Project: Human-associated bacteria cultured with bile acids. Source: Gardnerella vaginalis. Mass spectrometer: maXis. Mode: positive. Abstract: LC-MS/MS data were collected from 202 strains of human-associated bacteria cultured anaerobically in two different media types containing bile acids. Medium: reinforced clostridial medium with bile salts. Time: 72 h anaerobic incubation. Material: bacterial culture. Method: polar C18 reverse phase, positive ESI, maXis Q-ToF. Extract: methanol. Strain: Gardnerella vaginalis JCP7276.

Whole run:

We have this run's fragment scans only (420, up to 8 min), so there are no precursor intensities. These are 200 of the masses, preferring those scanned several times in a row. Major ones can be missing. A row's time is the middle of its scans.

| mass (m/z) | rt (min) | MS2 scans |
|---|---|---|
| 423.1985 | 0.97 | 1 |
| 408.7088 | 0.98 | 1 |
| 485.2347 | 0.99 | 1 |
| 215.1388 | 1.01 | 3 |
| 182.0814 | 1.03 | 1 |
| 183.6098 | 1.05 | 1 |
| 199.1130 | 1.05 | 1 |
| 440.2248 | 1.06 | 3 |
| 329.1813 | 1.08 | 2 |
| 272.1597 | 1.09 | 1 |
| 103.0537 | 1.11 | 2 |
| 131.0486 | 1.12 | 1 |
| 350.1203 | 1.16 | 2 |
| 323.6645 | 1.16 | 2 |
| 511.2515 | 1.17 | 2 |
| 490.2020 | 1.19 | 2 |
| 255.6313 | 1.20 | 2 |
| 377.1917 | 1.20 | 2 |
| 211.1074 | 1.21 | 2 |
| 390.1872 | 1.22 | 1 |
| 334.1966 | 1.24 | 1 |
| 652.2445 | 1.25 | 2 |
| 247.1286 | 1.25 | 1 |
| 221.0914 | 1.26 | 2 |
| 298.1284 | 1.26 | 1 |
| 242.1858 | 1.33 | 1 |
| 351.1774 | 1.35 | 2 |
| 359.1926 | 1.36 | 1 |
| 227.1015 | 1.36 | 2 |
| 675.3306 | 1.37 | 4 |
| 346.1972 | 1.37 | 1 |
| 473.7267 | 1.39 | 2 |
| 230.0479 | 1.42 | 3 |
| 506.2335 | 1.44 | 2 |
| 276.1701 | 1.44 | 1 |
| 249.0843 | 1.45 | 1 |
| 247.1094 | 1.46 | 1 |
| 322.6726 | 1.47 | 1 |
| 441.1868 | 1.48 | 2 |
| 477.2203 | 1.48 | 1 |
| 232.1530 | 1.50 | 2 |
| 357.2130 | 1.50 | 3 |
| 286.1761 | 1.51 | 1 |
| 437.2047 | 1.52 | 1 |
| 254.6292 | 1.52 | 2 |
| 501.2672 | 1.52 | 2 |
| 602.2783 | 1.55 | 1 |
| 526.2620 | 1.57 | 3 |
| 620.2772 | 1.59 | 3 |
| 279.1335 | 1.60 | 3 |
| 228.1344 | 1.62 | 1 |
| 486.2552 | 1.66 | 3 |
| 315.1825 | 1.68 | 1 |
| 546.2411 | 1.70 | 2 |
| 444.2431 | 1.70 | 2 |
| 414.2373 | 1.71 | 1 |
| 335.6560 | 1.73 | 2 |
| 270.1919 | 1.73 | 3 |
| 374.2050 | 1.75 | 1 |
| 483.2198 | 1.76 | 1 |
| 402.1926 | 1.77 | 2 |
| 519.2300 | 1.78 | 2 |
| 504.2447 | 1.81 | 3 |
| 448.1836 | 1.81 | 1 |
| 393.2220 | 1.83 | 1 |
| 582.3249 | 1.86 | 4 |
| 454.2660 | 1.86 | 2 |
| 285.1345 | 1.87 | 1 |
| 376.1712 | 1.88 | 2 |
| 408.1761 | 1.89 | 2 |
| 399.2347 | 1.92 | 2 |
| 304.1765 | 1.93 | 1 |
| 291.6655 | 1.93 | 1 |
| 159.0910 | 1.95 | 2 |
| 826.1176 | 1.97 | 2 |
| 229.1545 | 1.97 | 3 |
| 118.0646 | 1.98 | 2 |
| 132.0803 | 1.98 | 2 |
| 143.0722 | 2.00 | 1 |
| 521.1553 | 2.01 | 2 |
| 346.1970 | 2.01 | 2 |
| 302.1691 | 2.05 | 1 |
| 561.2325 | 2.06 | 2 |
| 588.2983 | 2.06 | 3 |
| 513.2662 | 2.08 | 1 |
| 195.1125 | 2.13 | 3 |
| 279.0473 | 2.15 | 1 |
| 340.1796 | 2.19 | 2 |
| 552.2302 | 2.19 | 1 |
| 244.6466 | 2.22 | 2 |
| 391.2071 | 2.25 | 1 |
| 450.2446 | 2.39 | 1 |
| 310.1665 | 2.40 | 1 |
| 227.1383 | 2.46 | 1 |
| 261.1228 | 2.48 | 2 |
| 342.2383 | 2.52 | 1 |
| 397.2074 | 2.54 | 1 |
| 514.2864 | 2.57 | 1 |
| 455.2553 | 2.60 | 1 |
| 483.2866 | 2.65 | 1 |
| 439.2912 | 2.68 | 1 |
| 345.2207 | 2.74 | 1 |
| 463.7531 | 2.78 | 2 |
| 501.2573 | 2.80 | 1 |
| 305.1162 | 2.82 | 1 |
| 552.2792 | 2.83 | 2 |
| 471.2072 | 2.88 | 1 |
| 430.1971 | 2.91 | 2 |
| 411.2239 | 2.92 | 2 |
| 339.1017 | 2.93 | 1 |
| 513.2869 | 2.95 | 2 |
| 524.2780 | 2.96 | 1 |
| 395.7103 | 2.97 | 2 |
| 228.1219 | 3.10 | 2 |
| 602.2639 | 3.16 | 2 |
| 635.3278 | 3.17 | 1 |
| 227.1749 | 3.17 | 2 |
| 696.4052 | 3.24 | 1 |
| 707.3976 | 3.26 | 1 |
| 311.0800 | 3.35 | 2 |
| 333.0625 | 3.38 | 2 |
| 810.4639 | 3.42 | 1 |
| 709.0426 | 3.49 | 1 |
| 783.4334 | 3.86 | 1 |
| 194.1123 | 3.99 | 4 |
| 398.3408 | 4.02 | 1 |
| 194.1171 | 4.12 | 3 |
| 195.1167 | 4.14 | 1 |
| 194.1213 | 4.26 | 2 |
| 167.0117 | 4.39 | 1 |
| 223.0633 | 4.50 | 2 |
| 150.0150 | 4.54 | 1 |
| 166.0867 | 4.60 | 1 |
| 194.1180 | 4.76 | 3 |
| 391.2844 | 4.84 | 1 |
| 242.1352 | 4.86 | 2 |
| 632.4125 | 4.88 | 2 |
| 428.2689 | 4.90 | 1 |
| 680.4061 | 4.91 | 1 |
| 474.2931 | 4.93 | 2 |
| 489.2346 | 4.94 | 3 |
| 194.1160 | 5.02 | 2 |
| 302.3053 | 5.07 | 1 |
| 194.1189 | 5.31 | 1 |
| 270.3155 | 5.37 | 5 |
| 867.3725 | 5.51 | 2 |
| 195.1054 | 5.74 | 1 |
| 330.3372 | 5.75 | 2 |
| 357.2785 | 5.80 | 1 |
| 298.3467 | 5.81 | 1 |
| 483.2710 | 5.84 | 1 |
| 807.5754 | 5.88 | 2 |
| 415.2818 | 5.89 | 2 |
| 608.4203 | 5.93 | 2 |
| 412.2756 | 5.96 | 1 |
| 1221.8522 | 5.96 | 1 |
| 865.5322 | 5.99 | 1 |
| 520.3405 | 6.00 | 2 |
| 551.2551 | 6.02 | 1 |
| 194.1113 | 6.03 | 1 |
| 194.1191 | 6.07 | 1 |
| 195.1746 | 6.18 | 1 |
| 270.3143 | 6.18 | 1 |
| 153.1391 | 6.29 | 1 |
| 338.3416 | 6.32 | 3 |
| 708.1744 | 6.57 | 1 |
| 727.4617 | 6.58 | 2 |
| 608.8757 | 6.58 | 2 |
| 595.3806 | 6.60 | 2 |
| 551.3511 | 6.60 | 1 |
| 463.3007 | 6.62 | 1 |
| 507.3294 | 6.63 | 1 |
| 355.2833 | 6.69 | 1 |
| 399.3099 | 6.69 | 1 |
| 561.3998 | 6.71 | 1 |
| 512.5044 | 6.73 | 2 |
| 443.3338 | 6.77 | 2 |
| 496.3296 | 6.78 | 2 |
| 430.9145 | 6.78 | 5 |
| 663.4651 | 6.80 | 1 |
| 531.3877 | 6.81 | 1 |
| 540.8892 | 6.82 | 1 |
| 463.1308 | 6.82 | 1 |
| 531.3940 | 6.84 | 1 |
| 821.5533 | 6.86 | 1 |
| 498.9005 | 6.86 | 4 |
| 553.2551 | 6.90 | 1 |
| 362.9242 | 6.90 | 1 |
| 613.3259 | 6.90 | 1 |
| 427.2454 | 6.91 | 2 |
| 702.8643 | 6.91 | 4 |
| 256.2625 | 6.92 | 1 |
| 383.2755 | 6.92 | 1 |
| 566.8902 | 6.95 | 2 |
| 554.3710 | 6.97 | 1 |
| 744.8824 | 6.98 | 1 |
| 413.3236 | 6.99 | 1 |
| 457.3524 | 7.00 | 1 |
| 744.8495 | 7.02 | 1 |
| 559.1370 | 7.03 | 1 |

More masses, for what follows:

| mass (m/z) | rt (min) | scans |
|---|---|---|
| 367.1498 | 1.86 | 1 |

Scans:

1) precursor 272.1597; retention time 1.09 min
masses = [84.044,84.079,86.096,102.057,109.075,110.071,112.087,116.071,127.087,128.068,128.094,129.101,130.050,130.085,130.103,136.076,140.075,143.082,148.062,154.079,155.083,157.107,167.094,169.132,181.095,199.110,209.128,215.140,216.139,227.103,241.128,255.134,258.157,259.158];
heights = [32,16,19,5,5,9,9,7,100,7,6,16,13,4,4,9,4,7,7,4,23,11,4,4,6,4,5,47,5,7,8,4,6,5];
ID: [M+H]+ of C12H21N3O4; a weak lead is Gly-Pro-Val, CC(C)C(NC(=O)C1CCCN1C(=O)CN)C(=O)O or something close to it. (p = 0.64).
Assigned peaks: 255.134 C12H19N2O4+ loss of NH3; 227.103 C10H15N2O4+ loss of C2H7N; 215.140 C10H19N2O3+ loss of C2H3NO; 209.128 C11H17N2O2+ loss of CH5NO2; 143.082 C6H11N2O2+; 136.076 C8H10NO+; 130.050 C5H8NO3+; 127.087 C6H11N2O+; 116.071 C5H10NO2+; 112.087 C5H10N3+; 110.071 C5H8N3+; 109.075 C6H9N2+; 86.096 C5H12N+; 84.044 C4H6NO+

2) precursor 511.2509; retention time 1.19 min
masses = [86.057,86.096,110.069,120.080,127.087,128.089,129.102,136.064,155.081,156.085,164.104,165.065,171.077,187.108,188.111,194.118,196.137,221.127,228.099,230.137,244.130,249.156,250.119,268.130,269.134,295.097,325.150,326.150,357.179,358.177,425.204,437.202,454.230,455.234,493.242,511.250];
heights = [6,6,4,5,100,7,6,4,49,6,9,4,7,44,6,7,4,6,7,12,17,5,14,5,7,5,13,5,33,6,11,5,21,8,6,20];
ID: [M+H]+ of C22H34N6O8; a weak lead is CC(NC(=O)C1CCCN1C(=O)CNC(=O)C1CC(O)CN1C(=O)C1CCCN1C(=O)CN)C(=O)O or something close to it. (p = 0.67).
Assigned peaks: 511.250 C22H35N6O8+ (precursor); 493.242 C22H33N6O7+ loss of H2O; 454.230 C20H32N5O7+ loss of C2H3NO; 437.202 C20H29N4O7+ loss of C2H6N2O; 425.204 C19H29N4O7+ loss of C3H6N2O; 358.177 C19H24N3O4+; 325.150 C14H21N4O5+; 250.119 C12H16N3O3+; 249.156 C9H21N4O4+; 244.130 C10H18N3O4+; 194.118 C11H16NO2+; 187.108 C8H15N2O3+; 171.077 C7H11N2O3+; 165.065 C8H9N2O2+; 155.081 C7H11N2O2+; 129.102 C6H13N2O+; 127.087 C6H11N2O+; 120.080 C8H10N+; 86.096 C5H12N+

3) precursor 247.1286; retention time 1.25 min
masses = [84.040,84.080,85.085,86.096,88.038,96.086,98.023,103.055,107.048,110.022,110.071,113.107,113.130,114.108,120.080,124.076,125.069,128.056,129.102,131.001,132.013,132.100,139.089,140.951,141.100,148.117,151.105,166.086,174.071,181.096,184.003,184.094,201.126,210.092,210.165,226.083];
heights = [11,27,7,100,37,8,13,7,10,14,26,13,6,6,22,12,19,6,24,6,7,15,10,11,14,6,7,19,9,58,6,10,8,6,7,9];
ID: [M+H]+ of C10H18N2O5; probably aspartylleucine, CC(C)CC(NC(=O)C(N)CC(=O)O)C(=O)O or a near isomer. (p = 0.75).
Chance of each structure for C10H18N2O5 [M+H]+: aspartylleucine, CC(C)CC(NC(=O)C(N)CC(=O)O)C(=O)O (0.35); Asp-Ile, CCC(C)C(NC(=O)C(N)CC(=O)O)C(=O)O (0.04); something else (0.61)
Assigned peaks: 181.096 C9H13N2O2+; 166.086 C9H12NO2+; 129.102 C6H13N2O+; 124.076 C7H10NO+; 120.080 C8H10N+; 113.107 C6H13N2+; 98.023 C4H4NO2+; 88.038 C3H6NO2+; 86.096 C5H12N+

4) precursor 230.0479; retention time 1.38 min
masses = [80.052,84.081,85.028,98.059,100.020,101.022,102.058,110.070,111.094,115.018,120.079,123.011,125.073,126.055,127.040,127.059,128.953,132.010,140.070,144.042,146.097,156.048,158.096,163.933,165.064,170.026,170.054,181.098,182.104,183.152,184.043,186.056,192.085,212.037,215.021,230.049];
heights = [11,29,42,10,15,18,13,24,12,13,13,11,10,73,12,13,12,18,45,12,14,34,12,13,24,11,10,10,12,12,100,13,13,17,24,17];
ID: Ion C9H12NO4S+, likely [M+H]+ of C9H11NO4S; structure open. (p = 0.76).
Assigned peaks: 230.049 C9H12NO4S+ (precursor); 212.037 C9H10NO3S+ loss of H2O; 184.043 C8H10NO2S+ loss of CH2O2; 156.048 C7H10NOS+ loss of C2H2O3; 140.070 C7H10NO2+ loss of C2H2O2S; 127.040 C6H7O3+; 126.055 C6H8NO2+; 123.011 C3H7O3S+; 85.028 C4H5O2+; 84.081 C5H10N+

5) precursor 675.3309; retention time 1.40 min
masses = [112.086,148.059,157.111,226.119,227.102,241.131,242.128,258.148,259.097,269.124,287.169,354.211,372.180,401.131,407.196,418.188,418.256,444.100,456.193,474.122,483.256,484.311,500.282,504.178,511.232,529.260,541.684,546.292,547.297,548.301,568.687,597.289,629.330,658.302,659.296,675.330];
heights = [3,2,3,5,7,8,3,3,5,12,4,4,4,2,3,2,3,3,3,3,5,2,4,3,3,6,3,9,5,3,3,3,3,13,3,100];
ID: Ion C27H47N8O12+, likely [M+H]+ of C27H46N8O12; structure open. This scan alone may not settle the call. (p = 0.82).
Chance of each structure for C27H46N8O12 [M+H]+: CC(C)CC(NC(=O)C(CCC(=O)O)NC(=O)C(N)CCCN=C(N)N)C(=O)NC(CCC(=O)O)C(=O)NC(CCC(=O)O)C(=O)O (0.13); CCC(C)C(NC(=O)C(CCC(=O)O)NC(=O)C(N)CCCNC(=N)N)C(=O)NC(CCC(=O)O)C(=O)NC(CCC(=O)O)C(=O)O (in silico) (0.04); something else (0.83)
Assigned peaks: 675.330 C27H47N8O12+ (precursor); 659.296 C26H43N8O12+ loss of CH4; 658.302 C27H44N7O12+ loss of NH3; 597.289 C26H41N6O10+ loss of CH6N2O2; 511.232 C25H31N6O6+; 504.178 C18H28N6O11+•; 474.122 C15H20N7O11+; 456.193 C15H30N5O11+; 444.100 C15H18N5O11+; 401.131 C15H21N4O9+; 372.180 C21H26NO5+; 287.169 C7H23N6O6+; 242.128 C14H16N3O+; 227.102 C10H15N2O4+; 226.119 C10H16N3O3+; 112.086 C5H10N3+

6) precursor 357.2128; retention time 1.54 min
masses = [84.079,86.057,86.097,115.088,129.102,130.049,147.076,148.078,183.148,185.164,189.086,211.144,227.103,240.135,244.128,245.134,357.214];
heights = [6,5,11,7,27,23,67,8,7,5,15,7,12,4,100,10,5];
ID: [M+H]+ of C16H28N4O5; a weak lead is Ile-Pro-Gln, CCC(C)C(N)C(=O)N1CCCC1C(=O)NC(CCC(N)=O)C(=O)O or something close to it. (p = 0.52).
Chance of each structure for C16H28N4O5 [M+H]+: Ile-Pro-Gln, CCC(C)C(N)C(=O)N1CCCC1C(=O)NC(CCC(N)=O)C(=O)O (0.38); Leu-Pro-Gln, CC(C)CC(N)C(=O)N1CCCC1C(=O)NC(CCC(N)=O)C(=O)O (0.20); something else (0.42)
Assigned peaks: 357.214 C16H29N4O5+ (precursor); 244.128 C10H18N3O4+; 240.135 C11H18N3O3+; 227.103 C10H15N2O4+; 211.144 C11H19N2O2+; 189.086 C7H13N2O4+; 185.164 C10H21N2O+; 183.148 C10H19N2O+; 147.076 C5H11N2O3+; 129.102 C6H13N2O+; 86.097 C5H12N+

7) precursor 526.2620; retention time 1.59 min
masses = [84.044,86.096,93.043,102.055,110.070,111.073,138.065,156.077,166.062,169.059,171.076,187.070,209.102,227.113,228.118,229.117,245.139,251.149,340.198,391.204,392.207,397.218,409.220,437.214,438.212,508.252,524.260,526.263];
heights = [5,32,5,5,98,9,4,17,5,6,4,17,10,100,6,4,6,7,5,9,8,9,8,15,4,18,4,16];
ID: Ion C22H36N7O8+, likely [M+H]+ of C22H35N7O8; structure open. (p = 0.95). Likely class: Polypeptides.
Chance of each structure for C22H35N7O8 [M+H]+: CCC(C)C(NC(=O)CNC(=O)C(N)CCC(=O)O)C(=O)NC(Cc1cnc[nH]1)C(=O)NC(C)C(=O)O (in silico) (0.14); CC(C)CC(NC(=O)CNC(=O)C(N)CCC(=O)O)C(=O)NC(Cc1cnc[nH]1)C(=O)NC(C)C(=O)O (0.08); something else (0.78)
Assigned peaks: 508.252 C22H34N7O7+ loss of H2O; 437.214 C19H29N6O6+ loss of C3H7NO2; 409.220 C18H29N6O5+; 397.218 C17H29N6O5+; 187.070 C5H9N5O3+•; 171.076 C7H11N2O3+; 166.062 C7H8N3O2+; 156.077 C6H10N3O2+; 138.065 C6H8N3O+; 110.070 C5H8N3+; 102.055 C4H8NO2+; 86.096 C5H12N+; 84.044 C4H6NO+

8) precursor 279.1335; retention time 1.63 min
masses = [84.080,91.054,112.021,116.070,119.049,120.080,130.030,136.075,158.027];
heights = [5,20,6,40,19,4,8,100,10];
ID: C14H18N2O4, [M+H]+: tyrosyl-proline or an isomer (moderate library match). NC(Cc1ccc(O)cc1)C(=O)N1CCCC1C(=O)O.
Assigned peaks: 136.075 C8H10NO+; 120.080 C8H10N+; 119.049 C8H7O+; 116.070 C5H10NO2+; 91.054 C7H7+; 84.080 C5H10N+

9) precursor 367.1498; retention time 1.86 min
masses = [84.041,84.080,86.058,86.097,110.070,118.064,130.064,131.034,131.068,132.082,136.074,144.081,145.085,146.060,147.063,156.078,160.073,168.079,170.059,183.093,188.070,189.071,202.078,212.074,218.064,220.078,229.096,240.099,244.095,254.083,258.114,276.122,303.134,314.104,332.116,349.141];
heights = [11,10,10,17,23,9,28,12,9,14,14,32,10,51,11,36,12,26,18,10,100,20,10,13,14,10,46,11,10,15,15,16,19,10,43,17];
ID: C17H22N2O7, [M+H]+: 1-beta-D-Glucopyranosyl-L-tryptophan or an isomer (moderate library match). OC1C(CO)OC(n2cc(CC(N)C(=O)O)c3ccccc32)C(O)C1O.
Assigned peaks: 303.134 C16H19N2O4+ loss of CH2O2 + H2O; 276.122 C15H18NO4+ loss of C2H5NO3; 240.099 C12H16O5+•; 229.096 C13H13N2O2+; 188.070 C11H10NO2+; 183.093 C12H11N2+; 170.059 C11H8NO+; 168.079 C9H12O3+•; 146.060 C9H8NO+; 144.081 C10H10N+; 132.082 C9H10N+; 130.064 C9H8N+

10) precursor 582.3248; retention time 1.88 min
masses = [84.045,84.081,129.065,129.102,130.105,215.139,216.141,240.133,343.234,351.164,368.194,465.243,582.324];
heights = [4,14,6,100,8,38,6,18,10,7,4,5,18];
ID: Ion C26H44N7O8+, likely [M+H]+ of C26H43N7O8; structure open. (p = 0.98).
Assigned peaks: 582.324 C26H44N7O8+ (precursor); 465.243 C21H33N6O6+; 368.194 C16H26N5O5+; 343.234 C16H31N4O4+; 240.133 C11H18N3O3+; 215.139 C10H19N2O3+; 129.102 C6H13N2O+; 84.081 C5H10N+; 84.045 C4H6NO+

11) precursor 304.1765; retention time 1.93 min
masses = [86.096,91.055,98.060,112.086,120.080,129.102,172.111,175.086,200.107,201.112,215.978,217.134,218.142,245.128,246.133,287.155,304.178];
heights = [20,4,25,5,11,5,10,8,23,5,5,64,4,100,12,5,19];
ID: [M+H]+ of C15H21N5O2; probably N=C(N)NCCCC1NC(=O)C(Cc2ccccc2)NC1=O or a near isomer. (p = 0.73).
Assigned peaks: 304.178 C15H22N5O2+ (precursor); 245.128 C14H17N2O2+ loss of CH5N3; 217.134 C13H17N2O+ loss of C2H5N3O; 200.107 C13H14NO+; 175.086 C10H11N2O+; 129.102 C6H13N2O+; 120.080 C8H10N+; 112.086 C5H10N3+; 98.060 C5H8NO+; 86.096 C5H12N+

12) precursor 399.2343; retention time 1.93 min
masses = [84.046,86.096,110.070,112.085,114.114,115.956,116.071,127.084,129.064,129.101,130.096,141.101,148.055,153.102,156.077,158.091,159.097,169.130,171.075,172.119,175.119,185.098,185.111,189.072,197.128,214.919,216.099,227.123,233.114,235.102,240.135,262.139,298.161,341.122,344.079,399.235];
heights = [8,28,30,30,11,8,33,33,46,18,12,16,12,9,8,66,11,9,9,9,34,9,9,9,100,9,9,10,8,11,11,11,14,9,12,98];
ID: [M+H]+ of C17H30N6O5; a weak lead is Pyroglutamylisoleucylarginine, CCC(C)C(NC(=O)C1CCC(=O)N1)C(=O)NC(CCCN=C(N)N)C(=O)O or something close to it. (p = 0.58).
Chance of each structure for C17H30N6O5 [M+H]+: Pyroglutamylisoleucylarginine, CCC(C)C(NC(=O)C1CCC(=O)N1)C(=O)NC(CCCN=C(N)N)C(=O)O (0.15); CC(C)CC(NC(=O)C1CCC(=O)N1)C(=O)NC(CCCN=C(N)N)C(=O)O (0.08); something else (0.77)
Assigned peaks: 399.235 C17H31N6O5+ (precursor); 262.139 C10H20N3O5+; 233.114 C9H17N2O5+; 197.128 C10H17N2O2+; 175.119 C6H15N4O2+; 172.119 C6H14N5O+; 156.077 C6H10N3O2+; 153.102 C8H13N2O+; 116.071 C5H10NO2+; 110.070 C5H8N3+; 86.096 C5H12N+

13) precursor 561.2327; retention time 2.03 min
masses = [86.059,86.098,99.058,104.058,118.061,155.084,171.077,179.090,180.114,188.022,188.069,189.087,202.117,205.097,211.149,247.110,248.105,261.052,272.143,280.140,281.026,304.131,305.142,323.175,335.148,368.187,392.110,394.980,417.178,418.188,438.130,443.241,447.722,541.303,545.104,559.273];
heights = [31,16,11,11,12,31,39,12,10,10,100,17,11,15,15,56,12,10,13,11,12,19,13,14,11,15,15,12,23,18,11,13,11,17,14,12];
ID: [M+NH4]+ of C23H34N3O10P: phosphoramidon, CC(C)CC(NP(=O)(O)OC1OC(C)C(O)C(O)C1O)C(=O)NC(Cc1c[nH]c2ccccc12)C(=O)O, or an isomer much like it. (p = 1.00).
Assigned peaks: 392.110 C15H23NO9P+; 304.131 C13H23NO5P+; 272.143 C20H18N+; 248.105 C10H19NO4P+; 211.149 C16H19+; 205.097 C11H13N2O2+; 189.087 C7H13N2O4+; 188.022 C5H7N3O3P+; 171.077 C7H11N2O3+; 155.084 C5H16O3P+; 118.061 C3H8N3O2+

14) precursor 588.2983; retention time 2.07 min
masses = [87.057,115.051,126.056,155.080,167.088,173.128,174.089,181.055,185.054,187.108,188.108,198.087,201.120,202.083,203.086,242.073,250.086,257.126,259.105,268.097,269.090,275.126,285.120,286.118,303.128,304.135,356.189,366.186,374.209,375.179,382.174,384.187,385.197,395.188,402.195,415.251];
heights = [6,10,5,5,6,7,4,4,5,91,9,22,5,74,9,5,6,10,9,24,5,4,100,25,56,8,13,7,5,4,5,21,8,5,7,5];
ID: Ion C24H42N7O10+, likely [M+H]+ of C24H41N7O10; structure open. (p = 0.93).
Assigned peaks: 415.251 C14H35N6O8+; 402.195 C11H28N7O9+; 395.188 C13H27N6O8+; 385.197 C18H29N2O7+; 374.209 C20H28N3O4+; 356.189 C10H26N7O7+; 286.118 C15H16N3O3+; 275.126 C12H15N6O2+; 268.097 C16H14NO3+; 250.086 C16H12NO2+; 198.087 C8H12N3O3+; 187.108 C8H15N2O3+; 173.128 C8H17N2O2+; 126.056 C6H8NO2+

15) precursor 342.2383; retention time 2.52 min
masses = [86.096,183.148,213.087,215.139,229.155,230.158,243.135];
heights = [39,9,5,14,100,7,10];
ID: [M+H]+ of C17H31N3O4: diprotin A, CCC(C)C(N)C(=O)N1CCCC1C(=O)NC(C(=O)O)C(C)CC, or an isomer much like it. (p = 0.90).
Assigned peaks: 243.135 C11H19N2O4+ loss of C6H13N; 229.155 C11H21N2O3+; 215.139 C10H19N2O3+; 213.087 C9H13N2O4+; 86.096 C5H12N+

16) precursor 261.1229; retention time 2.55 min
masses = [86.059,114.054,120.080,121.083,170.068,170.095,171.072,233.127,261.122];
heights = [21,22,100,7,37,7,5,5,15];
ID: [M+H]+ of C14H16N2O3. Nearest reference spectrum cyclo(Phe-4-Hyp), O=C1NC(Cc2ccccc2)C(=O)N2CC(O)CC12; the fit is partial, so an isomer is as likely.
Assigned peaks: 261.122 C14H17N2O3+ (precursor); 233.127 C13H17N2O2+ loss of CO; 170.068 C7H10N2O3+•; 120.080 C8H10N+; 114.054 C5H8NO2+

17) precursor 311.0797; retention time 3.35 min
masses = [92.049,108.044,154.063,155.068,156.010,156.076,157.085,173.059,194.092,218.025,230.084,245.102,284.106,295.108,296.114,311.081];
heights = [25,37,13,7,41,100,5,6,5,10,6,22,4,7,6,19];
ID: C12H14N4O4S, [M+H]+: Sulfadimethoxine or an isomer (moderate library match). COc1cc(NS(=O)(=O)c2ccc(N)cc2)nc(OC)n1 Ambiguous: Sulfadoxine (COc1ncnc(NS(=O)(=O)c2ccc(N)cc2)c1OC) fits too.
Assigned peaks: 311.081 C12H15N4O4S+ (precursor); 156.076 C6H10N3O2+; 156.010 C4H4N4OS+•; 108.044 C6H6NO+; 92.049 C6H6N+

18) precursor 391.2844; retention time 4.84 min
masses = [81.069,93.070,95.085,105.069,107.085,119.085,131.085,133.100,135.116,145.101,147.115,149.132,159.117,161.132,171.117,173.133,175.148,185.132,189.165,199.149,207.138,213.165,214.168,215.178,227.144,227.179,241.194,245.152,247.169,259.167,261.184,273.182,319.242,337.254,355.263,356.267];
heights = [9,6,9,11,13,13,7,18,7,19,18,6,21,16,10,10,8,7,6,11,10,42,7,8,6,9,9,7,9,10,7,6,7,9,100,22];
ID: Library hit: cholic acid; C24H40O5; [M+H-H2O]+; C1(O)CC2C(C(O)CC3CC(O)CCC32C)C2CCC(C(C)CCC(=O)O)C12C.
Assigned peaks: 355.263 C24H35O2+ loss of 2 H2O; 337.254 C24H33O+ loss of 3 H2O; 319.242 C24H31+; 261.184 C17H25O2+; 247.169 C16H23O2+; 241.194 C18H25+; 227.179 C17H23+; 213.165 C16H21+; 207.138 C13H19O2+; 189.165 C14H21+; 185.132 C14H17+; 175.148 C13H19+; 173.133 C13H17+; 171.117 C13H15+; 161.132 C12H17+; 159.117 C12H15+; 149.132 C11H17+; 145.101 C11H13+; 135.116 C10H15+; 133.100 C10H13+; 131.085 C10H11+; 119.085 C9H11+; 107.085 C8H11+; 105.069 C8H9+; 95.085 C7H11+

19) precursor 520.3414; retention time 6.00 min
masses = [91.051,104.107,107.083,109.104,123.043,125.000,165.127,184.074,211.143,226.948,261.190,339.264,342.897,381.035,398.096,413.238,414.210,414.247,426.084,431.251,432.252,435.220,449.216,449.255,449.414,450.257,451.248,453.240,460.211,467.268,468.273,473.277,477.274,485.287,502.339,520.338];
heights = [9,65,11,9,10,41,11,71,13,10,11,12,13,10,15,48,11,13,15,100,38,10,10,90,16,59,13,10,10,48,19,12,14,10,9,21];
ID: Fragments are those of a lysophosphatidylcholine. Mass fits LPC 18:2, C26H50NO7P, as [M+H]+. Double-bond position and branching are not determined.
Assigned peaks: 520.338 C26H51NO7P+ (precursor); 339.264 C17H40O4P+; 184.074 C5H15NO4P+; 165.127 C11H17O+; 125.000 C2H6O4P+; 123.043 C7H7O2+; 104.107 C5H14NO+

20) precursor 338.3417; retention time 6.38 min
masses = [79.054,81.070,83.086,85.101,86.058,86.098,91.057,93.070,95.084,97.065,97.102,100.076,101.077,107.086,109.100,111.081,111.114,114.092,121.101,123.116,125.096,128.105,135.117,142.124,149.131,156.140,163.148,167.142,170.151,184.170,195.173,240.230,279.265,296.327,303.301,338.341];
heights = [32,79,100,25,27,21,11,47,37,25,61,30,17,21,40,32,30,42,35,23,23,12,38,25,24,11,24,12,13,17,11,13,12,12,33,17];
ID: Ion C22H44NO+, likely [M+H]+ of C22H43NO; structure open. (p = 0.95). Likely class: Fatty Acyls.
Assigned peaks: 338.341 C22H44NO+ (precursor); 184.170 C11H22NO+; 163.148 C12H19+; 135.117 C10H15+; 125.096 C8H13O+; 123.116 C9H15+; 121.101 C9H13+; 114.092 C6H12NO+; 111.081 C7H11O+; 107.086 C8H11+; 100.076 C5H10NO+; 97.102 C7H13+; 97.065 C6H9O+; 93.070 C7H9+; 85.101 C6H13+; 83.086 C6H11+; 81.070 C6H9+; 79.054 C6H7+

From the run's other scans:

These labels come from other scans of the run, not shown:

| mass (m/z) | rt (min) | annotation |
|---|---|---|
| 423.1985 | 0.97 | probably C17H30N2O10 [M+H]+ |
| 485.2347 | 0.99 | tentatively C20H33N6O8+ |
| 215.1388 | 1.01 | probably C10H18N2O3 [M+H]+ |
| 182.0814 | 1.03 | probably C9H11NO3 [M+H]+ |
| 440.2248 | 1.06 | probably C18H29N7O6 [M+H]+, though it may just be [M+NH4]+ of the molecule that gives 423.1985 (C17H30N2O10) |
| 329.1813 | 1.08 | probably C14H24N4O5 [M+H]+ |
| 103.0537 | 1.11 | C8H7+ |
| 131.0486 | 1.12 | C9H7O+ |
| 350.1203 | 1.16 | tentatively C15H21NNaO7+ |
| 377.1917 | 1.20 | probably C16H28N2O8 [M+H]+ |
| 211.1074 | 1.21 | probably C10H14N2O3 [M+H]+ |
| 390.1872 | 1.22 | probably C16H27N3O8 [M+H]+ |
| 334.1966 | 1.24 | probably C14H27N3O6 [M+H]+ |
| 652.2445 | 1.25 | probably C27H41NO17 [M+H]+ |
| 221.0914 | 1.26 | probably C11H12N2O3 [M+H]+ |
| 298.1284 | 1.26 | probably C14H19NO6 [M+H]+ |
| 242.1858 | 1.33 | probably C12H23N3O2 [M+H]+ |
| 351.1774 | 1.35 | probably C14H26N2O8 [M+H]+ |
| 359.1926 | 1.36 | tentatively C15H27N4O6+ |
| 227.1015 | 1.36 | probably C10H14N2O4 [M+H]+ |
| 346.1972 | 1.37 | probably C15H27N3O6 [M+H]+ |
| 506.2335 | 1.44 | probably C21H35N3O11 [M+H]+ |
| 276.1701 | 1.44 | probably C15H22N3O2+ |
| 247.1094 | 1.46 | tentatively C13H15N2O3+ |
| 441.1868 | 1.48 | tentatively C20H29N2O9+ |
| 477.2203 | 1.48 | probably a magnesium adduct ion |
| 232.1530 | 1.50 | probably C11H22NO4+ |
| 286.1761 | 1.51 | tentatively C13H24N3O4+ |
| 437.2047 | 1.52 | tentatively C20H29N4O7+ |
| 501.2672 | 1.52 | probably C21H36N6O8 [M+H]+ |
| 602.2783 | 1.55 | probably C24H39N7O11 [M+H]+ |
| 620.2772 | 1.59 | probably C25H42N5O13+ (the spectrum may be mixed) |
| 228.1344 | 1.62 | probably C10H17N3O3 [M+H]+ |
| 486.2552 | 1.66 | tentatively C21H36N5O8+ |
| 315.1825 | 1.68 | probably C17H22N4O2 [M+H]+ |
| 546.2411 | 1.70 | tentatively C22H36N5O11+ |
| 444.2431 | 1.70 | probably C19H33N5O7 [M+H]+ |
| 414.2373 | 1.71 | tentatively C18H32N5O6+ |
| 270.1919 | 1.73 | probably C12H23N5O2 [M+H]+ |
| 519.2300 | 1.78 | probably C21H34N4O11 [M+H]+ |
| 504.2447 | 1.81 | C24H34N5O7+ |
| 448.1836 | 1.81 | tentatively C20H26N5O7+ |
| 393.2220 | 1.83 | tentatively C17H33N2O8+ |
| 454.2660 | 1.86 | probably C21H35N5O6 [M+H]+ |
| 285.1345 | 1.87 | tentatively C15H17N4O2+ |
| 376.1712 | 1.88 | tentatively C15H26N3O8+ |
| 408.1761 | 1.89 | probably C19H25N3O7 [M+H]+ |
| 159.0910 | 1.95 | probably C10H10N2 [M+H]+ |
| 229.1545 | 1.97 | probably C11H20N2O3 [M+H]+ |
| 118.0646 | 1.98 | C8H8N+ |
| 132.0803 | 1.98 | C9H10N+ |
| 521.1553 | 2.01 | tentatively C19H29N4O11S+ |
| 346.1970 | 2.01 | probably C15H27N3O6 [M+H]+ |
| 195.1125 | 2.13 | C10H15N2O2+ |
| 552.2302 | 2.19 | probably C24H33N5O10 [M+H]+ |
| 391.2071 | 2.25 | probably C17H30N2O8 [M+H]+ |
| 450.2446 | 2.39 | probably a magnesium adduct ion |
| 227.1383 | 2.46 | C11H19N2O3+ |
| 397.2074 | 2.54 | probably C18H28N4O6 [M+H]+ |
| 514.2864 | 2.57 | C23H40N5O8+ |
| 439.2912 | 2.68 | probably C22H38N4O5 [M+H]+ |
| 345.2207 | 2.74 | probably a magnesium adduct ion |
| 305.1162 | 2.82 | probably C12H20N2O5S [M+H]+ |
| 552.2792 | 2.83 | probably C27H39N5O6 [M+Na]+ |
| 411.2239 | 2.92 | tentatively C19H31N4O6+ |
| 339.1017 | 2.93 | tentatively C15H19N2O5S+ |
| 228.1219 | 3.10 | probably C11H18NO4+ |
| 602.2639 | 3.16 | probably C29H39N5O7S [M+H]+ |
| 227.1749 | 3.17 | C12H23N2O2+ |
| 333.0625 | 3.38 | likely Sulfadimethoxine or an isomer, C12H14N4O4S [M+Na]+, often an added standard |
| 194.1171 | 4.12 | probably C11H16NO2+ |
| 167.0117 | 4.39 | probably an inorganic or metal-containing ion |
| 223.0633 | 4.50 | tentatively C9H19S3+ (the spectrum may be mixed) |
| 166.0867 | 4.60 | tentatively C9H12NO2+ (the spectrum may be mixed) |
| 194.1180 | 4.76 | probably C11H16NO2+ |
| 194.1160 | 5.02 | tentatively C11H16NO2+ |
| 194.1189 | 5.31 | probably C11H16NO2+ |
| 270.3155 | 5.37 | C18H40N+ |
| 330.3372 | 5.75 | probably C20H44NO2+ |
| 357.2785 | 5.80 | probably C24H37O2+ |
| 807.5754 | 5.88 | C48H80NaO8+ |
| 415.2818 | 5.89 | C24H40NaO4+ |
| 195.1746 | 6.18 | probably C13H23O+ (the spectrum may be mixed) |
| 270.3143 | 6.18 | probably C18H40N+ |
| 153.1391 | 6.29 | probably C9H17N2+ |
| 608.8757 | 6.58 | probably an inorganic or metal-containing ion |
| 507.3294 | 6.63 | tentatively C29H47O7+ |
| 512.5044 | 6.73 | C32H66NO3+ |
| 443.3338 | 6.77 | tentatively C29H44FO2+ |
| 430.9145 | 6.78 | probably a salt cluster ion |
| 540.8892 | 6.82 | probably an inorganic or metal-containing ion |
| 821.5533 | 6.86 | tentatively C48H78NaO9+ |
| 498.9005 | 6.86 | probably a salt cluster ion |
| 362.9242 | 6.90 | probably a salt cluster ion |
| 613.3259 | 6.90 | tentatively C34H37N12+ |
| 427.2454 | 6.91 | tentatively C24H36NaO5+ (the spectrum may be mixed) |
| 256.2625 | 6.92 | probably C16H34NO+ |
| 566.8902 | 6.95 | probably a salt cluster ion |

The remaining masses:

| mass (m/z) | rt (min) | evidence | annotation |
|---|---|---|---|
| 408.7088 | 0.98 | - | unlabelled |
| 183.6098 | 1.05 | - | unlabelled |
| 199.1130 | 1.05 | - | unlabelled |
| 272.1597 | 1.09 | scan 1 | tentatively Gly-Pro-Val or an isomer, C12H21N3O4 [M+H]+ |
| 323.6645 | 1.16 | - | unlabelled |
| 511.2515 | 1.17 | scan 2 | tentatively CC(NC(=O)C1CCCN1C(=O)CNC(=O)C1CC(O)CN1C(=O)C1CCCN1C(=O)CN)C(=O)O or an isomer, C22H34N6O8 [M+H]+ |
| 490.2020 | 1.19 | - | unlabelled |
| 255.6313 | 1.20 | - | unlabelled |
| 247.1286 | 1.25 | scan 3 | likely aspartylleucine or an isomer, C10H18N2O5 [M+H]+ |
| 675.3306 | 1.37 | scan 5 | probably C27H46N8O12 [M+H]+ |
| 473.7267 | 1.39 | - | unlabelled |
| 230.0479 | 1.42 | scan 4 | probably C9H11NO4S [M+H]+ |
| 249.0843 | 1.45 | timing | probably [M+Na]+ of the molecule that gives 227.1015 (C10H14N2O4) |
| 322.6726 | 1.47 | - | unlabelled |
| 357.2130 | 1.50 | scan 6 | tentatively Ile-Pro-Gln or an isomer, C16H28N4O5 [M+H]+ |
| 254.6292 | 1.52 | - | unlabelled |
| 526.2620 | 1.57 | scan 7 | probably C22H35N7O8 [M+H]+ |
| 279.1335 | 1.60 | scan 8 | tentatively tyrosyl-proline or an isomer, C14H18N2O4 [M+H]+ |
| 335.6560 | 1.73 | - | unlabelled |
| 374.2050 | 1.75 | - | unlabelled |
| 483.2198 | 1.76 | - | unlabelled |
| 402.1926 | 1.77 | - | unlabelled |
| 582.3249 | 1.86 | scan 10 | probably C26H43N7O8 [M+H]+ |
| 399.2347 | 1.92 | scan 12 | tentatively Pyroglutamylisoleucylarginine or an isomer, C17H30N6O5 [M+H]+ |
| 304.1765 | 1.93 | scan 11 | likely N=C(N)NCCCC1NC(=O)C(Cc2ccccc2)NC1=O or an isomer, C15H21N5O2 [M+H]+ |
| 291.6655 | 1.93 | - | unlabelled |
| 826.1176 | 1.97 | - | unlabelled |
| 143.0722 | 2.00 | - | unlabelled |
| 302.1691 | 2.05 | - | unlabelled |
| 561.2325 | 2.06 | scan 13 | phosphoramidon or an isomer, C23H34N3O10P [M+NH4]+ |
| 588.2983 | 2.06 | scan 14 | probably C24H41N7O10 [M+H]+ |
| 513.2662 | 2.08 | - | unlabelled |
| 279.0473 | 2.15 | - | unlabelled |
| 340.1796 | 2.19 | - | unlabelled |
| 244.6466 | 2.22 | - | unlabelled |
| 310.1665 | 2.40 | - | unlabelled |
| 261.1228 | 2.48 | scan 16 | tentatively cyclo(Phe-4-Hyp) or an isomer, C14H16N2O3 [M+H]+ |
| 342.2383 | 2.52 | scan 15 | diprotin A or an isomer, C17H31N3O4 [M+H]+ |
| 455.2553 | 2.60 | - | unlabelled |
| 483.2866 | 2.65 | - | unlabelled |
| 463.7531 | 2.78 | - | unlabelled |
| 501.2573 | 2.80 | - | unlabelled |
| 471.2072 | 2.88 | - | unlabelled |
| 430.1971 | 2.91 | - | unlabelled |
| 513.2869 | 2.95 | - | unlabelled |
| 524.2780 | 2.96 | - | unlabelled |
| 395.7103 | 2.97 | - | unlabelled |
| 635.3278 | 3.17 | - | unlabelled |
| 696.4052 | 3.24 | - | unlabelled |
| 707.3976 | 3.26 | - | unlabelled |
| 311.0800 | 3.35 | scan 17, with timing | probably [M+H]+ of the molecule that gives 333.0625 (likely Sulfadimethoxine or an isomer), often an added standard |
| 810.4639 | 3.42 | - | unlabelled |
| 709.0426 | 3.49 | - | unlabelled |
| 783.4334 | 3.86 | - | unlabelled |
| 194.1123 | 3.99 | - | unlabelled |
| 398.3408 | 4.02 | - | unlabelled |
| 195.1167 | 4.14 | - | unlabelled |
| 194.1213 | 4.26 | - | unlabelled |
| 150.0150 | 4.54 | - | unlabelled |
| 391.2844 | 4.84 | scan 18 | putatively cholic acid, C24H40O5 [M+H-H2O]+ |
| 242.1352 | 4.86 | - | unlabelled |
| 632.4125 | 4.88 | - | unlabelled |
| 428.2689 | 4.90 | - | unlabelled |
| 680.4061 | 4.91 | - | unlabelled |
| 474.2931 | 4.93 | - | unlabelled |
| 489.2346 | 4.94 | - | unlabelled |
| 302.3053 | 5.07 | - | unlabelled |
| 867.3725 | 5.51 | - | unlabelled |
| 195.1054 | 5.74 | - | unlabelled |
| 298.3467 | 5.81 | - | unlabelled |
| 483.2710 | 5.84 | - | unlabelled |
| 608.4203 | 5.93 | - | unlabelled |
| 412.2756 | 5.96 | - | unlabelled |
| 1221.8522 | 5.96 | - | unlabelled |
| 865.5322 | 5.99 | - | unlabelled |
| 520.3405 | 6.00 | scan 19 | LPC 18:2, C26H50NO7P [M+H]+ |
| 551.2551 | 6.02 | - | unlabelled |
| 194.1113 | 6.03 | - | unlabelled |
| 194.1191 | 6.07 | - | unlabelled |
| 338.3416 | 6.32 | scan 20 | probably C22H43NO [M+H]+ |
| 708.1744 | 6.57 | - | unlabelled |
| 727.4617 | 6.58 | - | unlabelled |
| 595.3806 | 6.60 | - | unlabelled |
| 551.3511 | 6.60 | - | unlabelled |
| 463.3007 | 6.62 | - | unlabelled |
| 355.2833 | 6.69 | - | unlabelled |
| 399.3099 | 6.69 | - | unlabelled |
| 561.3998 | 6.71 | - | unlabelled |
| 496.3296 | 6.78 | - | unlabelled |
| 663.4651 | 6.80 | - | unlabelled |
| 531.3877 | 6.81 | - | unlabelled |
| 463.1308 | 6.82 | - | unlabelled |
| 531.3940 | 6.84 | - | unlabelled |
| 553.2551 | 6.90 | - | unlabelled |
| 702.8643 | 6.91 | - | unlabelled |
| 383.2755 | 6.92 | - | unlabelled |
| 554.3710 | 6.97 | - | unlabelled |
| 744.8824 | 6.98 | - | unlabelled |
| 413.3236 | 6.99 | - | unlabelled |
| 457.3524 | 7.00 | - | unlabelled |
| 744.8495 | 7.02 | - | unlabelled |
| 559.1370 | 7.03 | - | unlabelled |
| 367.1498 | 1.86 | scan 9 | tentatively 1-beta-D-Glucopyranosyl-L-tryptophan or an isomer, C17H22N2O7 [M+H]+ |

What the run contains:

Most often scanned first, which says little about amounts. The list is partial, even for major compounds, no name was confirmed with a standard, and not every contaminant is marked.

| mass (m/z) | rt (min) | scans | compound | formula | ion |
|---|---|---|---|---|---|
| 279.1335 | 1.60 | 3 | tentatively tyrosyl-proline or an isomer | C14H18N2O4 | [M+H]+ |
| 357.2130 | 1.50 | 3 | tentatively Ile-Pro-Gln or an isomer | C16H28N4O5 | [M+H]+ |
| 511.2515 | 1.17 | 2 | tentatively CC(NC(=O)C1CCCN1C(=O)CNC(=O)C1CC(O)CN1C(=O)C1CCCN1C(=O)CN)C(=O)O or an isomer | C22H34N6O8 | [M+H]+ |
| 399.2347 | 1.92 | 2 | tentatively Pyroglutamylisoleucylarginine or an isomer | C17H30N6O5 | [M+H]+ |
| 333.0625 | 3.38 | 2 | likely Sulfadimethoxine or an isomer, often an added standard | C12H14N4O4S | [M+Na]+ |
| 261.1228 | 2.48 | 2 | tentatively cyclo(Phe-4-Hyp) or an isomer | C14H16N2O3 | [M+H]+ |
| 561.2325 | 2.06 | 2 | phosphoramidon or an isomer | C23H34N3O10P | [M+NH4]+ |
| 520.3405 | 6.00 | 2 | LPC 18:2 | C26H50NO7P | [M+H]+ |
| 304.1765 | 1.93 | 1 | likely N=C(N)NCCCC1NC(=O)C(Cc2ccccc2)NC1=O or an isomer | C15H21N5O2 | [M+H]+ |
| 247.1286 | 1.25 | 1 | likely aspartylleucine or an isomer | C10H18N2O5 | [M+H]+ |
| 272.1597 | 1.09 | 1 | tentatively Gly-Pro-Val or an isomer | C12H21N3O4 | [M+H]+ |
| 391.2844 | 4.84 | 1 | putatively cholic acid | C24H40O5 | [M+H-H2O]+ |
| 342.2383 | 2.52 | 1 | diprotin A or an isomer | C17H31N3O4 | [M+H]+ |
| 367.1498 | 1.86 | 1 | tentatively 1-beta-D-Glucopyranosyl-L-tryptophan or an isomer | C17H22N2O7 | [M+H]+ |